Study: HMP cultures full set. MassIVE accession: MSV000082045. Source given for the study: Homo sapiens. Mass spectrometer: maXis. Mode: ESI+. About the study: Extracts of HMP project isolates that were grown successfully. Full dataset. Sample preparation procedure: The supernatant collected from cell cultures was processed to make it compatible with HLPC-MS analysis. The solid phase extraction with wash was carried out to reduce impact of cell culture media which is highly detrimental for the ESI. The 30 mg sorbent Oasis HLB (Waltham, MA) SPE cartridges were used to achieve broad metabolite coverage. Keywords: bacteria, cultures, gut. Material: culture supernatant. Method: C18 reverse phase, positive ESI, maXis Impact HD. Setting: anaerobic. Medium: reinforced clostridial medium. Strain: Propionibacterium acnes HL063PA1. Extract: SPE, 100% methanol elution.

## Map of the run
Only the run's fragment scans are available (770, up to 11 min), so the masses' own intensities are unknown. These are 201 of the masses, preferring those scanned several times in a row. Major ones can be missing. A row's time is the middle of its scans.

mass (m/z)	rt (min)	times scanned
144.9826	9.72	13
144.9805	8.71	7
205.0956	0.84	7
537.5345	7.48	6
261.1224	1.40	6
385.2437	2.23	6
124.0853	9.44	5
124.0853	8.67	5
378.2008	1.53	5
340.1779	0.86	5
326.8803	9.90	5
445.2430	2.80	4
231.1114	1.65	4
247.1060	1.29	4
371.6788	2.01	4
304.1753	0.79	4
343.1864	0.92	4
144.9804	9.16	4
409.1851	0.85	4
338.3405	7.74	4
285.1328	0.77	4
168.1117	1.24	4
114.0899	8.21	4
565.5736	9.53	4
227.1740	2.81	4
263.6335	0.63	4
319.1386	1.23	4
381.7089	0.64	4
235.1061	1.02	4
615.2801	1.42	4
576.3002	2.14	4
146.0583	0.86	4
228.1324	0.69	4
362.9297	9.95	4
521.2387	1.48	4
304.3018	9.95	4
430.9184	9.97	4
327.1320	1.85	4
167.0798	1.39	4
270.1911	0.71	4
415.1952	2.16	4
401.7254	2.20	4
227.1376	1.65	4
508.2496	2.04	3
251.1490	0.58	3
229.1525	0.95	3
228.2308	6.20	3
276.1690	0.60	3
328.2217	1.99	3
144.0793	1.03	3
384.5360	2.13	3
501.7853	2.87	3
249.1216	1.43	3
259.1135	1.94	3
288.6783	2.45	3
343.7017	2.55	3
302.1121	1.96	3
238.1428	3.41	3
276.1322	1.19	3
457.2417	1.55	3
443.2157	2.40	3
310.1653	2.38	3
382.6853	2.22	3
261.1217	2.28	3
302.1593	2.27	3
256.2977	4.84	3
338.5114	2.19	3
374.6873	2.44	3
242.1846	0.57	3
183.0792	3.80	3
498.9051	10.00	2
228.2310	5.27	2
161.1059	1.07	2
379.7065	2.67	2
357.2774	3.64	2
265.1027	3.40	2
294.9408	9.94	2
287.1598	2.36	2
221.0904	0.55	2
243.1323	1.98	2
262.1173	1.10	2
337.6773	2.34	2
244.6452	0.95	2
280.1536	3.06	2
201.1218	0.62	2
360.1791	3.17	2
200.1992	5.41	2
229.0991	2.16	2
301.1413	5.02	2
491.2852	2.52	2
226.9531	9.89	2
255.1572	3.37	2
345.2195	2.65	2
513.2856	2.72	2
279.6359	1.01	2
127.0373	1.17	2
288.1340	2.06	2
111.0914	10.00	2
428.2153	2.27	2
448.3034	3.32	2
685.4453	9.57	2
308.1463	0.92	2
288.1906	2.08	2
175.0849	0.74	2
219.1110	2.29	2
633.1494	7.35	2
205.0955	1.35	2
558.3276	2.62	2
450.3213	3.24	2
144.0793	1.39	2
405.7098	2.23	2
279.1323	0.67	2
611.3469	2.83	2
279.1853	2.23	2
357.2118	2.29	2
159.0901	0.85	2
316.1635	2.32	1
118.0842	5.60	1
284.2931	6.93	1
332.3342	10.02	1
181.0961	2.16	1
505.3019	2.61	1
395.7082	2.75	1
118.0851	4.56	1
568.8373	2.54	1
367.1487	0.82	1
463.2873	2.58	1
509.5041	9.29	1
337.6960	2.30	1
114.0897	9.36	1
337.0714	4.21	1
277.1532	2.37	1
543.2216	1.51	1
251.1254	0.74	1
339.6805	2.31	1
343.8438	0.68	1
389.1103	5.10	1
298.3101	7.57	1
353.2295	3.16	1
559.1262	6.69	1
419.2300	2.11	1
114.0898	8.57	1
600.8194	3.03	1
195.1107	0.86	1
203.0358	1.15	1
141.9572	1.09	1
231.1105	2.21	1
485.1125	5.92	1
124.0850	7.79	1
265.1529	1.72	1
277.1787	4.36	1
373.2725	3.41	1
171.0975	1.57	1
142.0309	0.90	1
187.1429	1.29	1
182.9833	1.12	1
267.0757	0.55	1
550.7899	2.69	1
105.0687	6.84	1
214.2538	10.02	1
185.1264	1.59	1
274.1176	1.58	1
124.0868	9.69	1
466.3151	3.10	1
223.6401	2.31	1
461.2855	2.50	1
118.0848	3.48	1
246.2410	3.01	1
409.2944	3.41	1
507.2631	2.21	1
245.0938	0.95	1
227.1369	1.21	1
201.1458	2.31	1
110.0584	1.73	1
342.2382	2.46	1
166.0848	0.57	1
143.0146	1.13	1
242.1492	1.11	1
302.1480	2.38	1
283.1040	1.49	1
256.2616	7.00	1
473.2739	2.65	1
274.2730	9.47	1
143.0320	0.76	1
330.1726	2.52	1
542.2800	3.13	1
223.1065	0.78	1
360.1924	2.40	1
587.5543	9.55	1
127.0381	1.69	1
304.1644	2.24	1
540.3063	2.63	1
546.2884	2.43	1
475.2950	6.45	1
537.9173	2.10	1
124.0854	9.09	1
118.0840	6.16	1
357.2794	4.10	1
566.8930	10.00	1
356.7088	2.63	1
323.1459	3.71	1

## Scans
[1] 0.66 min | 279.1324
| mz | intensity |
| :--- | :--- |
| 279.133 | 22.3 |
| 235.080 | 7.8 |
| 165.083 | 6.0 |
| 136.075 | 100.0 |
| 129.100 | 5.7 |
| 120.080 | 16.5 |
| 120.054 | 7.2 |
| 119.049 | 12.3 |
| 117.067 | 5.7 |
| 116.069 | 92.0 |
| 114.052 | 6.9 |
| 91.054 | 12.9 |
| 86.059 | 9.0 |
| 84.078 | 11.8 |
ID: Tentative: tyrosyl-proline (C14H18N2O4, [M+H]+), NC(Cc1ccc(O)cc1)C(=O)N1CCCC1C(=O)O, or a close isomer. (Organic acids and derivatives > Carboxylic acids and derivatives).
Fragment ions: 279.133: C14H19N2O4+ (precursor); 136.075: C8H10NO+; 120.080: C8H10N+; 119.049: C8H7O+; 116.069: C5H10NO2+; 91.054: C7H7+

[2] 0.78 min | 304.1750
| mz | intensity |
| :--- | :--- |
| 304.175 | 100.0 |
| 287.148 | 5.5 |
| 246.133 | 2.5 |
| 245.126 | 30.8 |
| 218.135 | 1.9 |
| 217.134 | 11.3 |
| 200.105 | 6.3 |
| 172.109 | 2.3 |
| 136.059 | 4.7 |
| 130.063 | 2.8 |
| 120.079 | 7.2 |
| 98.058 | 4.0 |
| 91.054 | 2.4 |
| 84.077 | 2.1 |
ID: [M+H]+ of C15H21N5O2; probably N=C(N)NCCCC1NC(=O)C(Cc2ccccc2)NC1=O or a near isomer. Class: Carboxylic acids and derivatives.
Fragment ions: 304.175: C15H22N5O2+ (precursor); 287.148: C15H19N4O2+ loss of NH3; 246.133: C12H16N5O+ loss of C3H6O; 217.134: C13H17N2O+ loss of C2H5N3O; 172.109: C7H14N3O2+; 91.054: C7H7+

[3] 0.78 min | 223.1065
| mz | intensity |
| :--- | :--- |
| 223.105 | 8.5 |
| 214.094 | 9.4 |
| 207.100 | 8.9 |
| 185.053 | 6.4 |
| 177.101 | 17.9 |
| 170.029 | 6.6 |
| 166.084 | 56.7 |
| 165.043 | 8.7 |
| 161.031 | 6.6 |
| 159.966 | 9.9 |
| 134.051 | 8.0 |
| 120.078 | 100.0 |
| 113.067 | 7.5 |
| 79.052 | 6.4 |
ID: Tentatively Glycyl-phenylalanine, NCC(=O)NC(Cc1ccccc1)C(=O)O or a related isomer (C11H14N2O3, [M+H]+). Class: Carboxylic acids and derivatives.
Fragment ions: 223.105: C11H15N2O3+ (precursor); 177.101: C10H13N2O+ loss of CH2O2

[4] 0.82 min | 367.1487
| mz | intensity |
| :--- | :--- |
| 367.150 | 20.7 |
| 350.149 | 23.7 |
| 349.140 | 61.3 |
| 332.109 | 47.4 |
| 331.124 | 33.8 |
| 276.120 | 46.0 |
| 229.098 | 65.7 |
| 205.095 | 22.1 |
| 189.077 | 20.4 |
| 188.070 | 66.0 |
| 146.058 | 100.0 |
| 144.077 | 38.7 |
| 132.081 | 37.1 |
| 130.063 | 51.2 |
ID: [M+H]+ of C17H22N2O7; probably 1-beta-D-Glucopyranosyl-L-tryptophan, NC(Cc1cn(C2OC(CO)C(O)C(O)C2O)c2ccccc12)C(=O)O or a near isomer.
Fragment ions: 367.150: C17H23N2O7+ (precursor); 350.149: C17H22N2O6+•; 349.140: C17H21N2O6+ loss of H2O; 229.098: C13H13N2O2+; 205.095: C11H13N2O2+; 189.077: C11H11NO2+•; 188.070: C11H10NO2+; 146.058: C9H8NO+; 132.081: C9H10N+
Ranked candidates for C17H22N2O7 [M+H]+: 1-beta-D-Glucopyranosyl-L-tryptophan, NC(Cc1cn(C2OC(CO)C(O)C(O)C2O)c2ccccc12)C(=O)O (0.10); Tryptophan 2-C-mannoside, NC(Cc1c(C2OC(CO)C(O)C(O)C2O)[nH]c2ccccc12)C(=O)O (0.10); none of these (0.80)

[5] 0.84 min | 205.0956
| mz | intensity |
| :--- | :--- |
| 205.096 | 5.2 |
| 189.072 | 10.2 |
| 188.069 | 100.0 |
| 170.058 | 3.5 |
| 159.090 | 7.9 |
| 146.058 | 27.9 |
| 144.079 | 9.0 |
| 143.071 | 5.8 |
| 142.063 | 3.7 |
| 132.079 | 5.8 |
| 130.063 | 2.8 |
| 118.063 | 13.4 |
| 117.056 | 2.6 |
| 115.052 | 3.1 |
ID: Level 2: Tryptophan | C11H12N2O2 | [M+H]+ | NC(Cc1c[nH]c2ccccc12)C(=O)O The spectrum does not separate it from O=C(O)CNCc1c[nH]c2ccccc12. Compound class: Organoheterocyclic compounds > Indoles and derivatives.
Fragment ions: 205.096: C11H13N2O2+ (precursor); 188.069: C11H10NO2+ loss of NH3; 146.058: C9H8NO+ loss of C2H5NO; 142.063: C10H8N+ loss of CH5NO2

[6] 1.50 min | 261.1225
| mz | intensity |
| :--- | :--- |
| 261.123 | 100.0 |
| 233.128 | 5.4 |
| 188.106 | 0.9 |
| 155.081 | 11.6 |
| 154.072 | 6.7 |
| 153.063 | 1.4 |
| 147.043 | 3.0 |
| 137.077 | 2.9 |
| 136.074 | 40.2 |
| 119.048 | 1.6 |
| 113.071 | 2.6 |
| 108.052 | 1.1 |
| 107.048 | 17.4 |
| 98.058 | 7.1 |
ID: [M+H]+ of C14H16N2O3. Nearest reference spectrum cyclo(tyrosyl-prolyl), O=C1C(Cc2ccc(O)cc2)N=C(O)C2CCCN12; the fit is partial, so an isomer is as likely. Belongs to Organic acids and derivatives > Carboxylic acids and derivatives.
Fragment ions: 261.123: C14H17N2O3+ (precursor); 233.128: C13H17N2O2+ loss of CO; 188.106: C12H14NO+ loss of C2H3NO2; 155.081: C7H11N2O2+; 147.043: C9H7O2+; 136.074: C8H10NO+; 119.048: C8H7O+; 113.071: C5H9N2O+; 107.048: C7H7O+

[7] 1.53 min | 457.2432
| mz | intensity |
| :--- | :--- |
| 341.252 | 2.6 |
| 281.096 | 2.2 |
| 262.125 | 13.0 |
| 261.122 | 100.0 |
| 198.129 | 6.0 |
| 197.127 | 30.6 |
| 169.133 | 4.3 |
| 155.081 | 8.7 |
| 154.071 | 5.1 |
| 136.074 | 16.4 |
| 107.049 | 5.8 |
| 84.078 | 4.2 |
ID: Tentatively Mabetailiamide, CC(C)C1NC(=O)C2CCCN2C(=O)C(Cc2ccc(O)cc2)NC(=O)C2CCCN2C1=O or a related isomer (C24H32N4O5, [M+H]+). Class: Carboxylic acids and derivatives.
Fragment ions: 261.122: C14H17N2O3+; 197.127: C10H17N2O2+; 169.133: C9H17N2O+; 155.081: C7H11N2O2+; 154.071: C4H12NO5+; 107.049: C7H7O+

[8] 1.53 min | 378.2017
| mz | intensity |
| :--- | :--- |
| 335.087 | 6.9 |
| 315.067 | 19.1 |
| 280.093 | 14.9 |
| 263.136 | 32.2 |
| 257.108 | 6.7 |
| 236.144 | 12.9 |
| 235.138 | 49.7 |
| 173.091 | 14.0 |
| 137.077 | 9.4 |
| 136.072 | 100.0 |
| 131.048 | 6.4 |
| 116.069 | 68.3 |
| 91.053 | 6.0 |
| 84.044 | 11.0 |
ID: Likely formula C19H27N3O5 ([M+H]+, ion C19H28N3O5+). Class: Carboxylic acids and derivatives.
Fragment ions: 280.093: C12H14N3O5+ loss of C7H14; 263.136: C14H19N2O3+; 173.091: C7H13N2O3+; 91.053: C7H7+; 84.044: C4H6NO+
Ranked candidates for C19H27N3O5 [M+H]+: Tyr-Val-Pro, CC(C)C(NC(=O)C(N)Cc1ccc(O)cc1)C(=O)N1CCCC1C(=O)O (0.44); Val-Tyr-Pro, CC(C)C(N)C(=O)NC(Cc1ccc(O)cc1)C(=O)N1CCCC1C(=O)O (0.22); none of these (0.34)

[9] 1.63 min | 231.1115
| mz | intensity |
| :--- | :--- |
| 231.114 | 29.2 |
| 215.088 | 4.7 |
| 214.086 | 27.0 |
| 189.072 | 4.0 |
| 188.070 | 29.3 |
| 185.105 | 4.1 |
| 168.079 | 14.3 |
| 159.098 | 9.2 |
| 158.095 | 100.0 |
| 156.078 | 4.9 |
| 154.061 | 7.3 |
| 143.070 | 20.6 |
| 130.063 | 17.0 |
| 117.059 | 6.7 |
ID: [M+H]+ of C13H14N2O2, probably Tetrahydroharman-3-carboxylic acid, CC1NC(C(=O)O)Cc2c1[nH]c1ccccc21. Class: Harmala alkaloids. This scan alone may not settle the call.
Fragment ions: 231.114: C13H15N2O2+ (precursor); 214.086: C13H12NO2+ loss of NH3; 188.070: C11H10NO2+ loss of C2H5N; 158.095: C11H12N+ loss of C2H3NO2
Ranked candidates for C13H14N2O2 [M+H]+: Tetrahydroharman-3-carboxylic acid, CC1NC(C(=O)O)Cc2c1[nH]c1ccccc21 (0.78); none of these (0.22)

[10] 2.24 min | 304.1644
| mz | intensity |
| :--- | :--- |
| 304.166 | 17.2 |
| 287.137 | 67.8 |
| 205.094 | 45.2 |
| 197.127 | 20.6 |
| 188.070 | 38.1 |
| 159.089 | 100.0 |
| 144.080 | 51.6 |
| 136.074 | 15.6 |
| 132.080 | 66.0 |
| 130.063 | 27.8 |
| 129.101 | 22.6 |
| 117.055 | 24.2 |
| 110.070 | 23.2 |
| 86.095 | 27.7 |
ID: Tentatively tryptophylvaline, CC(C)C(NC(=O)C(N)Cc1c[nH]c2ccccc12)C(=O)O or a related isomer (C16H21N3O3, [M+H]+). Class: Carboxylic acids and derivatives.
Fragment ions: 304.166: C16H22N3O3+ (precursor); 287.137: C16H19N2O3+ loss of NH3; 197.127: C10H17N2O2+; 188.070: C11H10NO2+; 144.080: C10H10N+; 132.080: C9H10N+; 129.101: C6H13N2O+; 117.055: C5H9O3+; 110.070: C5H8N3+; 86.095: C5H12N+

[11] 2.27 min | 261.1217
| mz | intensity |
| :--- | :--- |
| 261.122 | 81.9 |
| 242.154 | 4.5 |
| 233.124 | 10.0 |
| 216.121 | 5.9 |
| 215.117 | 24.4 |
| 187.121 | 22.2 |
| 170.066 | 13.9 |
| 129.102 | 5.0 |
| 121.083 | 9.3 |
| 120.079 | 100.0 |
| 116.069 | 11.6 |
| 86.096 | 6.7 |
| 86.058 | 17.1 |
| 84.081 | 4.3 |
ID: [M+H]+ of C14H16N2O3; probably cyclo(-L-Phe-D-6-Hyp), O=C1C(Cc2ccccc2)N=C(O)C2(O)CCCN12 or a near isomer. Class: Carboxylic acids and derivatives.
Fragment ions: 261.122: C14H17N2O3+ (precursor); 215.117: C13H15N2O+ loss of CH2O2; 129.102: C6H13N2O+; 86.096: C5H12N+; 84.081: C5H10N+

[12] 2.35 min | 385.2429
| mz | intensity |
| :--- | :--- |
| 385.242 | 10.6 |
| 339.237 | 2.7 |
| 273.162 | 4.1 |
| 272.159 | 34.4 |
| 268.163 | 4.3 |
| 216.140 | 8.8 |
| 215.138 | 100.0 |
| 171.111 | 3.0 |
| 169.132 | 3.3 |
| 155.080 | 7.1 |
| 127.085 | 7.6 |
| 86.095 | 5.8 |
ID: Likely formula C18H32N4O5 ([M+H]+, ion C18H33N4O5+). Class: Polypeptides.
Fragment ions: 385.242: C18H33N4O5+ (precursor); 272.159: C12H22N3O4+; 268.163: C13H22N3O3+; 215.138: C10H19N2O3+
Ranked candidates for C18H32N4O5 [M+H]+: CCC(C)C(N)C(=O)NCC(=O)N1CCCC1C(=O)NC(C(=O)O)C(C)C (in silico) (0.11); CC(C)CC(N)C(=O)NCC(=O)N1CCCC1C(=O)NC(C(=O)O)C(C)C (in silico) (0.11); none of these (0.78)

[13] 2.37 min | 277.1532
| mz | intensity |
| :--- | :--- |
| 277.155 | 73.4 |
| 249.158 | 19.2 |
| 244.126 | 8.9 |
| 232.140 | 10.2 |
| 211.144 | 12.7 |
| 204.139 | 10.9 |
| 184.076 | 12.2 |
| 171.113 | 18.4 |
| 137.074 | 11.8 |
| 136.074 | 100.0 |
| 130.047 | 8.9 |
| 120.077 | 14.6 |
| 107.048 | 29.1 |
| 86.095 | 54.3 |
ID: [M+H]+ of C15H20N2O3; probably Cyclo(Tyr-Leu), CC(C)CC1NC(=O)C(Cc2ccc(O)cc2)NC1=O or a near isomer. Class: Carboxylic acids and derivatives.
Fragment ions: 277.155: C15H21N2O3+ (precursor); 249.158: C14H21N2O2+ loss of CO; 211.144: C11H19N2O2+ loss of C4H2O; 184.076: C12H10NO+; 171.113: C8H15N2O2+; 136.074: C8H10NO+; 107.048: C7H7O+; 86.095: C5H12N+
Ranked candidates for C15H20N2O3 [M+H]+: Cyclo(Tyr-Leu), CC(C)CC1NC(=O)C(Cc2ccc(O)cc2)NC1=O (0.41); CCC(C)C1NC(=O)C(Cc2ccc(O)cc2)NC1=O (0.07); none of these (0.52)

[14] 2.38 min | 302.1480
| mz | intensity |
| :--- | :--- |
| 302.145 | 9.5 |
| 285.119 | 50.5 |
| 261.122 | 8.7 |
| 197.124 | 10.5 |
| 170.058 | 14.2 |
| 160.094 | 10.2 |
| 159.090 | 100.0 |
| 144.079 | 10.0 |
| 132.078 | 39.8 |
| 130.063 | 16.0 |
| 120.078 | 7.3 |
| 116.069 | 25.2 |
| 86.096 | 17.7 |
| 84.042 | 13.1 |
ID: [M+H]+ of C16H19N3O3; probably trp-pro, NC(Cc1c[nH]c2ccccc12)C(=O)N1CCCC1C(=O)O or a near isomer. Class: Carboxylic acids and derivatives.
Fragment ions: 261.122: C14H17N2O3+ loss of C2H3N; 159.090: C10H11N2+; 144.079: C10H10N+; 86.096: C5H12N+

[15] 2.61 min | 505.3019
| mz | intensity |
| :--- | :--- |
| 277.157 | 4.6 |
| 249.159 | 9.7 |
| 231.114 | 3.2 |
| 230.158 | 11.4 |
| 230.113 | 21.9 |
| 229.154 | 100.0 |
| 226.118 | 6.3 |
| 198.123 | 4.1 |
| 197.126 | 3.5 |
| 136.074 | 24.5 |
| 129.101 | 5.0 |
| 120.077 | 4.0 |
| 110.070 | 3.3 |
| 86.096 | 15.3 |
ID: Tentatively CCC(C)C(NC(=O)C1CCCN1C(=O)C(NC(=O)C(N)Cc1ccc(O)cc1)C(C)CC)C(=O)O or a related isomer (C26H40N4O6, [M+H]+).
Fragment ions: 277.157: C20H21O+; 249.159: C14H21N2O2+; 230.113: C9H16N3O4+; 229.154: C11H21N2O3+; 226.118: C10H16N3O3+; 198.123: C9H16N3O2+; 136.074: C6H8N4+•; 86.096: C5H12N+
Ranked candidates for C26H40N4O6 [M+H]+: CCC(C)C(NC(=O)C1CCCN1C(=O)C(NC(=O)C(N)Cc1ccc(O)cc1)C(C)CC)C(=O)O (0.38); CCC(C)C(NC(=O)C1CCCN1C(=O)C(CC(C)C)NC(=O)C(N)Cc1ccc(O)cc1)C(=O)O (in silico) (0.03); CCC(C)C(NC(=O)C(N)Cc1ccc(O)cc1)C(=O)N1CCCC1C(=O)NC(CC(C)C)C(=O)O (in silico) (0.03); none of these (0.56)

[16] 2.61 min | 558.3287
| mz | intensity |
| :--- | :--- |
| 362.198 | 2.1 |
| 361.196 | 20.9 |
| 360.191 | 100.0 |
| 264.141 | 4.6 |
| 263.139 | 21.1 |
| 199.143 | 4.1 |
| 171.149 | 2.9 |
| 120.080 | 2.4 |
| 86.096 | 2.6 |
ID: [M+H]+ of C29H43N5O6; probably CC(C)C(N)C(=O)NC(C(=O)N1CCCC1C(=O)N1CCCC1C(=O)NC(Cc1ccccc1)C(=O)O)C(C)C or a near isomer. Class: Polypeptides.
Fragment ions: 360.191: C19H26N3O4+; 263.139: C14H19N2O3+; 199.143: C10H19N2O2+

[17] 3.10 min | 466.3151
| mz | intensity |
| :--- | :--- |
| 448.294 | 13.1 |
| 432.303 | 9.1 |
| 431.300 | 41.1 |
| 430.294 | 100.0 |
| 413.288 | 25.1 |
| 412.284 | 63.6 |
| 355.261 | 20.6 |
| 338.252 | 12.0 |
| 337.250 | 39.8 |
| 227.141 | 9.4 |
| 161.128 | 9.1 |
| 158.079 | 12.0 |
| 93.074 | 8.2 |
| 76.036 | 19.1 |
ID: Tentative: glycohyocholic acid (C26H43NO6, [M+H]+), C(NC(=O)CCC(C)C1CCC2C3C(O)C(O)C4CC(O)CCC4(C)C3CCC12C)C(=O)O, or a close isomer. Ambiguous: glycocholic acid (CC(CCC(=O)NCC(=O)O)C1CCC2C3C(O)CC4CC(O)CCC4(C)C3CC(O)C12C) fits too. Compound class: Steroids and steroid derivatives.
Fragment ions: 430.294: C26H40NO4+ loss of 2 H2O; 412.284: C26H38NO3+ loss of 3 H2O; 355.261: C24H35O2+; 337.250: C24H33O+

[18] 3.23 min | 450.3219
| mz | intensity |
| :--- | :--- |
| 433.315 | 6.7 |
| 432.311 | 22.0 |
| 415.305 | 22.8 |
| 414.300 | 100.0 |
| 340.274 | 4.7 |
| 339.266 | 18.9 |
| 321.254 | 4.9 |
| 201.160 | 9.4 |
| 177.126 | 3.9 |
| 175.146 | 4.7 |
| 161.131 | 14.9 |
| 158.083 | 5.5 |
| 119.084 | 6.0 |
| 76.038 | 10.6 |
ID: Level 3: C26H43NO5 | [M+H]+ | Glycoursodeoxycholic acid or isomer | CC(CCC(=O)NCC(=O)O)C1CCC2C3C(O)CC4CC(O)CCC4(C)C3CCC12C Ambiguous: Glycohyodeoxycholic acid (CC(CCC(=O)NCC(=O)O)C1CCC2C3CC(O)C4CC(O)CCC4(C)C3CCC12C) fits too. (Steroids and steroid derivatives).
Fragment ions: 432.311: C26H42NO4+ loss of H2O; 414.300: C26H40NO3+ loss of 2 H2O; 339.266: C24H35O+; 321.254: C24H33+; 177.126: C12H17O+

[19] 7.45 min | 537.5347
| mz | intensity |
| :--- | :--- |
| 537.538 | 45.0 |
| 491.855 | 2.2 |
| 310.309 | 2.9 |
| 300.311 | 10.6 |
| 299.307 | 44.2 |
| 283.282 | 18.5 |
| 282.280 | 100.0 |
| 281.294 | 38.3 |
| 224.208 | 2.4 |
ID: Tentatively N-[2-(hexadecanoylamino)ethyl]hexadecanamide, CCCCCCCCCCCCCCCC(=O)NCCNC(=O)CCCCCCCCCCCCCCC or a related isomer (C34H68N2O2, [M+H]+). Class: Fatty Acyls.
Fragment ions: 537.538: C34H69N2O2+ (precursor); 299.307: C18H39N2O+; 282.280: C18H36NO+; 281.294: C18H37N2+

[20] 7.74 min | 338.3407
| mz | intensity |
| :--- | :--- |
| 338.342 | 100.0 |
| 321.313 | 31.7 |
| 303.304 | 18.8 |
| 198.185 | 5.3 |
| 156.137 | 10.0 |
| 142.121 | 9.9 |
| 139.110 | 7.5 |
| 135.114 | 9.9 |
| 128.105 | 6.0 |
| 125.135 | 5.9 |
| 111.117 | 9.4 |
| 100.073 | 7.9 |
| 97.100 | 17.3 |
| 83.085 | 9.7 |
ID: Likely formula C22H43NO ([M+H]+, ion C22H44NO+). Class: Fatty Acyls.
Fragment ions: 338.342: C22H44NO+ (precursor); 321.313: C22H41O+ loss of NH3; 303.304: C22H39+ loss of H2O + NH3; 198.185: C12H24NO+; 156.137: C9H18NO+; 142.121: C8H16NO+; 111.117: C8H15+; 97.100: C7H13+; 83.085: C6H11+

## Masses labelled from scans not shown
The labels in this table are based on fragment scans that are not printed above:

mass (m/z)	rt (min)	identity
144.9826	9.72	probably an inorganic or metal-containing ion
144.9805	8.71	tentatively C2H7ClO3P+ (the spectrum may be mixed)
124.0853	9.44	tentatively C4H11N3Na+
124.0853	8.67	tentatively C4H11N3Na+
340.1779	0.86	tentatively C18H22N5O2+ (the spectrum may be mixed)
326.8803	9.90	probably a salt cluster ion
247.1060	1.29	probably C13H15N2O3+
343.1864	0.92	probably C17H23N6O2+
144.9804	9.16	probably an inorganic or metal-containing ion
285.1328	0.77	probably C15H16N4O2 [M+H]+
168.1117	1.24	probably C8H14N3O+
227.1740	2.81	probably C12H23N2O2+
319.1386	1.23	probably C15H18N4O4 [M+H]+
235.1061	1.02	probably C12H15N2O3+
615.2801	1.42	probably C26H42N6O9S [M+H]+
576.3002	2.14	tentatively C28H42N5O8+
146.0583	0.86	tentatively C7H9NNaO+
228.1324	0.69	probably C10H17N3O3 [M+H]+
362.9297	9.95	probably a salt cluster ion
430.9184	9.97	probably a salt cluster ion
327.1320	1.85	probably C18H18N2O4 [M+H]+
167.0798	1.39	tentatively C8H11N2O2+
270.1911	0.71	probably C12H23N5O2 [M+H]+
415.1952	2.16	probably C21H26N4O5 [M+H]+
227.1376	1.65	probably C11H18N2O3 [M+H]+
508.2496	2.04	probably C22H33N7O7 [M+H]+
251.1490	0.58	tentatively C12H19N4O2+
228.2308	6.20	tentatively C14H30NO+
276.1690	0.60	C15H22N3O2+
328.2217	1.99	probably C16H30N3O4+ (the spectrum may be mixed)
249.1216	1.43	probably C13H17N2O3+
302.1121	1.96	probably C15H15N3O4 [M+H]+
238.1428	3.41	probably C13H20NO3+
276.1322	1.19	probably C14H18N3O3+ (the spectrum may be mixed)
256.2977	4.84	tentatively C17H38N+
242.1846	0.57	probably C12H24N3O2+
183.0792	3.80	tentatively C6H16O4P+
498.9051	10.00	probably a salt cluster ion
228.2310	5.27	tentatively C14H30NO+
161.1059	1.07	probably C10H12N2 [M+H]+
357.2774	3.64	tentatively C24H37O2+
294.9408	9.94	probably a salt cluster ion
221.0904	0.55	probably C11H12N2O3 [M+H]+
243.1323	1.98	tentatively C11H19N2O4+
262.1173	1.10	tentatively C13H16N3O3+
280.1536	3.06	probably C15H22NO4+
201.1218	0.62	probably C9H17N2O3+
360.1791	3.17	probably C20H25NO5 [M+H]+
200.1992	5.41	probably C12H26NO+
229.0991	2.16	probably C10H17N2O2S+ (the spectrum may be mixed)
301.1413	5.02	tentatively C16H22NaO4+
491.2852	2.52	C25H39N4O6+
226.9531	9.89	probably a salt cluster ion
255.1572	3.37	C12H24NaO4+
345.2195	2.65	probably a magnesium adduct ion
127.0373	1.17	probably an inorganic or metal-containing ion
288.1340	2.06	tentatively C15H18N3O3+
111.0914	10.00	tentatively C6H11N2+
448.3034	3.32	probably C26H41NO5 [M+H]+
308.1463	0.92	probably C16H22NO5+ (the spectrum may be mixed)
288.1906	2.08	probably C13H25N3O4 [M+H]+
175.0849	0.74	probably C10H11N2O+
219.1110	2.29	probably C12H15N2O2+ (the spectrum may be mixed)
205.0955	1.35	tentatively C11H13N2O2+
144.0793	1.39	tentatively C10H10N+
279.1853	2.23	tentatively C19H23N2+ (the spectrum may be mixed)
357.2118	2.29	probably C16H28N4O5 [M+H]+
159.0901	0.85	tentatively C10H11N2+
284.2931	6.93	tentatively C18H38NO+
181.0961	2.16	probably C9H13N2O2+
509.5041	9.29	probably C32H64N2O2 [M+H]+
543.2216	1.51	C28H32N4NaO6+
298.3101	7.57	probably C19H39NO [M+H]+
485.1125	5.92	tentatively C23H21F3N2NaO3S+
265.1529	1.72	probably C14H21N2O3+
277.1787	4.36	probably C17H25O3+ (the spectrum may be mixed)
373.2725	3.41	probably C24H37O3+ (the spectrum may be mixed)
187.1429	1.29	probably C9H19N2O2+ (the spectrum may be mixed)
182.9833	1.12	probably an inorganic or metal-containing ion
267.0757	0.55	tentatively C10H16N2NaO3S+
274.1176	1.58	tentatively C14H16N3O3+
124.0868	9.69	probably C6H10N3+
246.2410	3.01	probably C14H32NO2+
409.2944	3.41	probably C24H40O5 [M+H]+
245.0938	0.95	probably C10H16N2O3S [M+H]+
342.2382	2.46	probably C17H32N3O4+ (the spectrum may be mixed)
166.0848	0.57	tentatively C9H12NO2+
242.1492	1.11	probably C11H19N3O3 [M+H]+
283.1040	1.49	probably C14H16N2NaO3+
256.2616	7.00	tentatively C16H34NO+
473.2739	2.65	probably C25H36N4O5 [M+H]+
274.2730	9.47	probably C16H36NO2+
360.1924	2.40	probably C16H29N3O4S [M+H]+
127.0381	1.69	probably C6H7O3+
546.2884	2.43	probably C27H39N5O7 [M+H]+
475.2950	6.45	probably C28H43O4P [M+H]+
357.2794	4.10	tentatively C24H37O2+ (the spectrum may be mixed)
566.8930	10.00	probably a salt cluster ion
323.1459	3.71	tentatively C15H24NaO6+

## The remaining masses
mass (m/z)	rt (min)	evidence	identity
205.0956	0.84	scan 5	putatively Tryptophan or an isomer, C11H12N2O2 [M+H]+
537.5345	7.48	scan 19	tentatively N-[2-(hexadecanoylamino)ethyl]hexadecanamide or an isomer, C34H68N2O2 [M+H]+, usually a lab contaminant
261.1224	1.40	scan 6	tentatively cyclo(tyrosyl-prolyl) or an isomer, C14H16N2O3 [M+H]+
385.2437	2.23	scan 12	probably C18H32N4O5 [M+H]+
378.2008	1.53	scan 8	probably C19H27N3O5 [M+H]+
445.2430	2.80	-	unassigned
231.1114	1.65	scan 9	likely Tetrahydroharman-3-carboxylic acid, C13H14N2O2 [M+H]+
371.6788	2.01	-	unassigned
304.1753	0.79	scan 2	likely N=C(N)NCCCC1NC(=O)C(Cc2ccccc2)NC1=O or an isomer, C15H21N5O2 [M+H]+
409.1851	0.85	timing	probably [2M+H]+ of the molecule that gives 205.0956 (putatively Tryptophan or an isomer)
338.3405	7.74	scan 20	probably C22H43NO [M+H]+
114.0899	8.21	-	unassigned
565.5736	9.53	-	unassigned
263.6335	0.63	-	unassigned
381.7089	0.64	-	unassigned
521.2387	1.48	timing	probably [2M+H]+ of the molecule that gives 261.1224 (tentatively cyclo(tyrosyl-prolyl) or an isomer)
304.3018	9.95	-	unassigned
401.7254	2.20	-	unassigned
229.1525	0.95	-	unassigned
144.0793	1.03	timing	probably [M+H-NH3]+ of the molecule that gives 161.1059 (C10H12N2)
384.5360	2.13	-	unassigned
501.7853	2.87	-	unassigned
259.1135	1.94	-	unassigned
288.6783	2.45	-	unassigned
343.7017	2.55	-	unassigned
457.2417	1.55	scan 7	tentatively Mabetailiamide or an isomer, C24H32N4O5 [M+H]+
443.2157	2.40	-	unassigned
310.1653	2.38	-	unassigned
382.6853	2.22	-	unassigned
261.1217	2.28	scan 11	likely cyclo(-L-Phe-D-6-Hyp) or an isomer, C14H16N2O3 [M+H]+
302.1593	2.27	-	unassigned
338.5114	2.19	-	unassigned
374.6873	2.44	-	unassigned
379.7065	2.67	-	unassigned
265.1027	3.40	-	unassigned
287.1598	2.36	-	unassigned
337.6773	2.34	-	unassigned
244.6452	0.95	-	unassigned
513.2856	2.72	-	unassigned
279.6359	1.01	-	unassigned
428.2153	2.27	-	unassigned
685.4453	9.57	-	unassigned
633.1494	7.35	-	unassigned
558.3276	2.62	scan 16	likely CC(C)C(N)C(=O)NC(C(=O)N1CCCC1C(=O)N1CCCC1C(=O)NC(Cc1ccccc1)C(=O)O)C(C)C or an isomer, C29H43N5O6 [M+H]+
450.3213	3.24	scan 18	tentatively Glycoursodeoxycholic acid or an isomer, C26H43NO5 [M+H]+
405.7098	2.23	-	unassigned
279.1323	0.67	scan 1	tentatively tyrosyl-proline or an isomer, C14H18N2O4 [M+H]+
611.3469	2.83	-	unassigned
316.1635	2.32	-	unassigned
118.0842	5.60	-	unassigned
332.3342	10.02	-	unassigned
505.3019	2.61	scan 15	tentatively CCC(C)C(NC(=O)C1CCCN1C(=O)C(NC(=O)C(N)Cc1ccc(O)cc1)C(C)CC)C(=O)O or an isomer, C26H40N4O6 [M+H]+
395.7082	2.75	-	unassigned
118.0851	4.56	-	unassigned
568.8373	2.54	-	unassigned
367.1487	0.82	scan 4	likely 1-beta-D-Glucopyranosyl-L-tryptophan or an isomer, C17H22N2O7 [M+H]+
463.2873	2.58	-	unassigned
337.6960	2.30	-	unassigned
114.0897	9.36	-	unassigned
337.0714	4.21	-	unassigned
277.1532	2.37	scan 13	likely Cyclo(Tyr-Leu) or an isomer, C15H20N2O3 [M+H]+
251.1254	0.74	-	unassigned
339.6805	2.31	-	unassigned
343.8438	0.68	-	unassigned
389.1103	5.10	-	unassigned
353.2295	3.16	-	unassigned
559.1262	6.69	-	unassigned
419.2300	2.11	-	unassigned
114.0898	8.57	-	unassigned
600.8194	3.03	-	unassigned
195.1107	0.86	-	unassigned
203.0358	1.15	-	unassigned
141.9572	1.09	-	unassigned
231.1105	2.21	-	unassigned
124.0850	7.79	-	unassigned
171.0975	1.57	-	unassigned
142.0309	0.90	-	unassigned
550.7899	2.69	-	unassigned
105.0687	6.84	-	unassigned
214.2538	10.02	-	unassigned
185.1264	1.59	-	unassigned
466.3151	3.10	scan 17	tentatively glycohyocholic acid or an isomer, C26H43NO6 [M+H]+
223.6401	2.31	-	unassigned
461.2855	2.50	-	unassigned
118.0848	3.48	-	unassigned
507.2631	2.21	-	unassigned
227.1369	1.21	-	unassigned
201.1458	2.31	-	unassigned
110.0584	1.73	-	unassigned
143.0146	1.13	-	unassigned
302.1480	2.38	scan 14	likely trp-pro or an isomer, C16H19N3O3 [M+H]+
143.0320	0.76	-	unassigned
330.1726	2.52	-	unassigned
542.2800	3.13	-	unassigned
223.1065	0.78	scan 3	tentatively Glycyl-phenylalanine or an isomer, C11H14N2O3 [M+H]+
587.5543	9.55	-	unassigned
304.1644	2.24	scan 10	tentatively tryptophylvaline or an isomer, C16H21N3O3 [M+H]+
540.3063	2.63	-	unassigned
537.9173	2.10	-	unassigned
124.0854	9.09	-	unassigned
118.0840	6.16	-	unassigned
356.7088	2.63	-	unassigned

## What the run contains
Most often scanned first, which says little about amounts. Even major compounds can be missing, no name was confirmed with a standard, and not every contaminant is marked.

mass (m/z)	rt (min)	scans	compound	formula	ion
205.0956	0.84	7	putatively Tryptophan or an isomer	C11H12N2O2	[M+H]+
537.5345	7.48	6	tentatively N-[2-(hexadecanoylamino)ethyl]hexadecanamide or an isomer, usually a lab contaminant	C34H68N2O2	[M+H]+
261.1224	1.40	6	tentatively cyclo(tyrosyl-prolyl) or an isomer	C14H16N2O3	[M+H]+
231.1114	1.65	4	likely Tetrahydroharman-3-carboxylic acid	C13H14N2O2	[M+H]+
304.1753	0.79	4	likely N=C(N)NCCCC1NC(=O)C(Cc2ccccc2)NC1=O or an isomer	C15H21N5O2	[M+H]+
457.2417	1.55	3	tentatively Mabetailiamide or an isomer	C24H32N4O5	[M+H]+
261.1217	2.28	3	likely cyclo(-L-Phe-D-6-Hyp) or an isomer	C14H16N2O3	[M+H]+
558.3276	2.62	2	likely CC(C)C(N)C(=O)NC(C(=O)N1CCCC1C(=O)N1CCCC1C(=O)NC(Cc1ccccc1)C(=O)O)C(C)C or an isomer	C29H43N5O6	[M+H]+
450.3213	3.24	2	tentatively Glycoursodeoxycholic acid or an isomer	C26H43NO5	[M+H]+
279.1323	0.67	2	tentatively tyrosyl-proline or an isomer	C14H18N2O4	[M+H]+
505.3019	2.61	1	tentatively CCC(C)C(NC(=O)C1CCCN1C(=O)C(NC(=O)C(N)Cc1ccc(O)cc1)C(C)CC)C(=O)O or an isomer	C26H40N4O6	[M+H]+
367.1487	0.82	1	likely 1-beta-D-Glucopyranosyl-L-tryptophan or an isomer	C17H22N2O7	[M+H]+
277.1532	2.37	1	likely Cyclo(Tyr-Leu) or an isomer	C15H20N2O3	[M+H]+
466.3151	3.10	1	tentatively glycohyocholic acid or an isomer	C26H43NO6	[M+H]+
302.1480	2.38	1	likely trp-pro or an isomer	C16H19N3O3	[M+H]+
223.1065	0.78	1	tentatively Glycyl-phenylalanine or an isomer	C11H14N2O3	[M+H]+
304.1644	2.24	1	tentatively tryptophylvaline or an isomer	C16H21N3O3	[M+H]+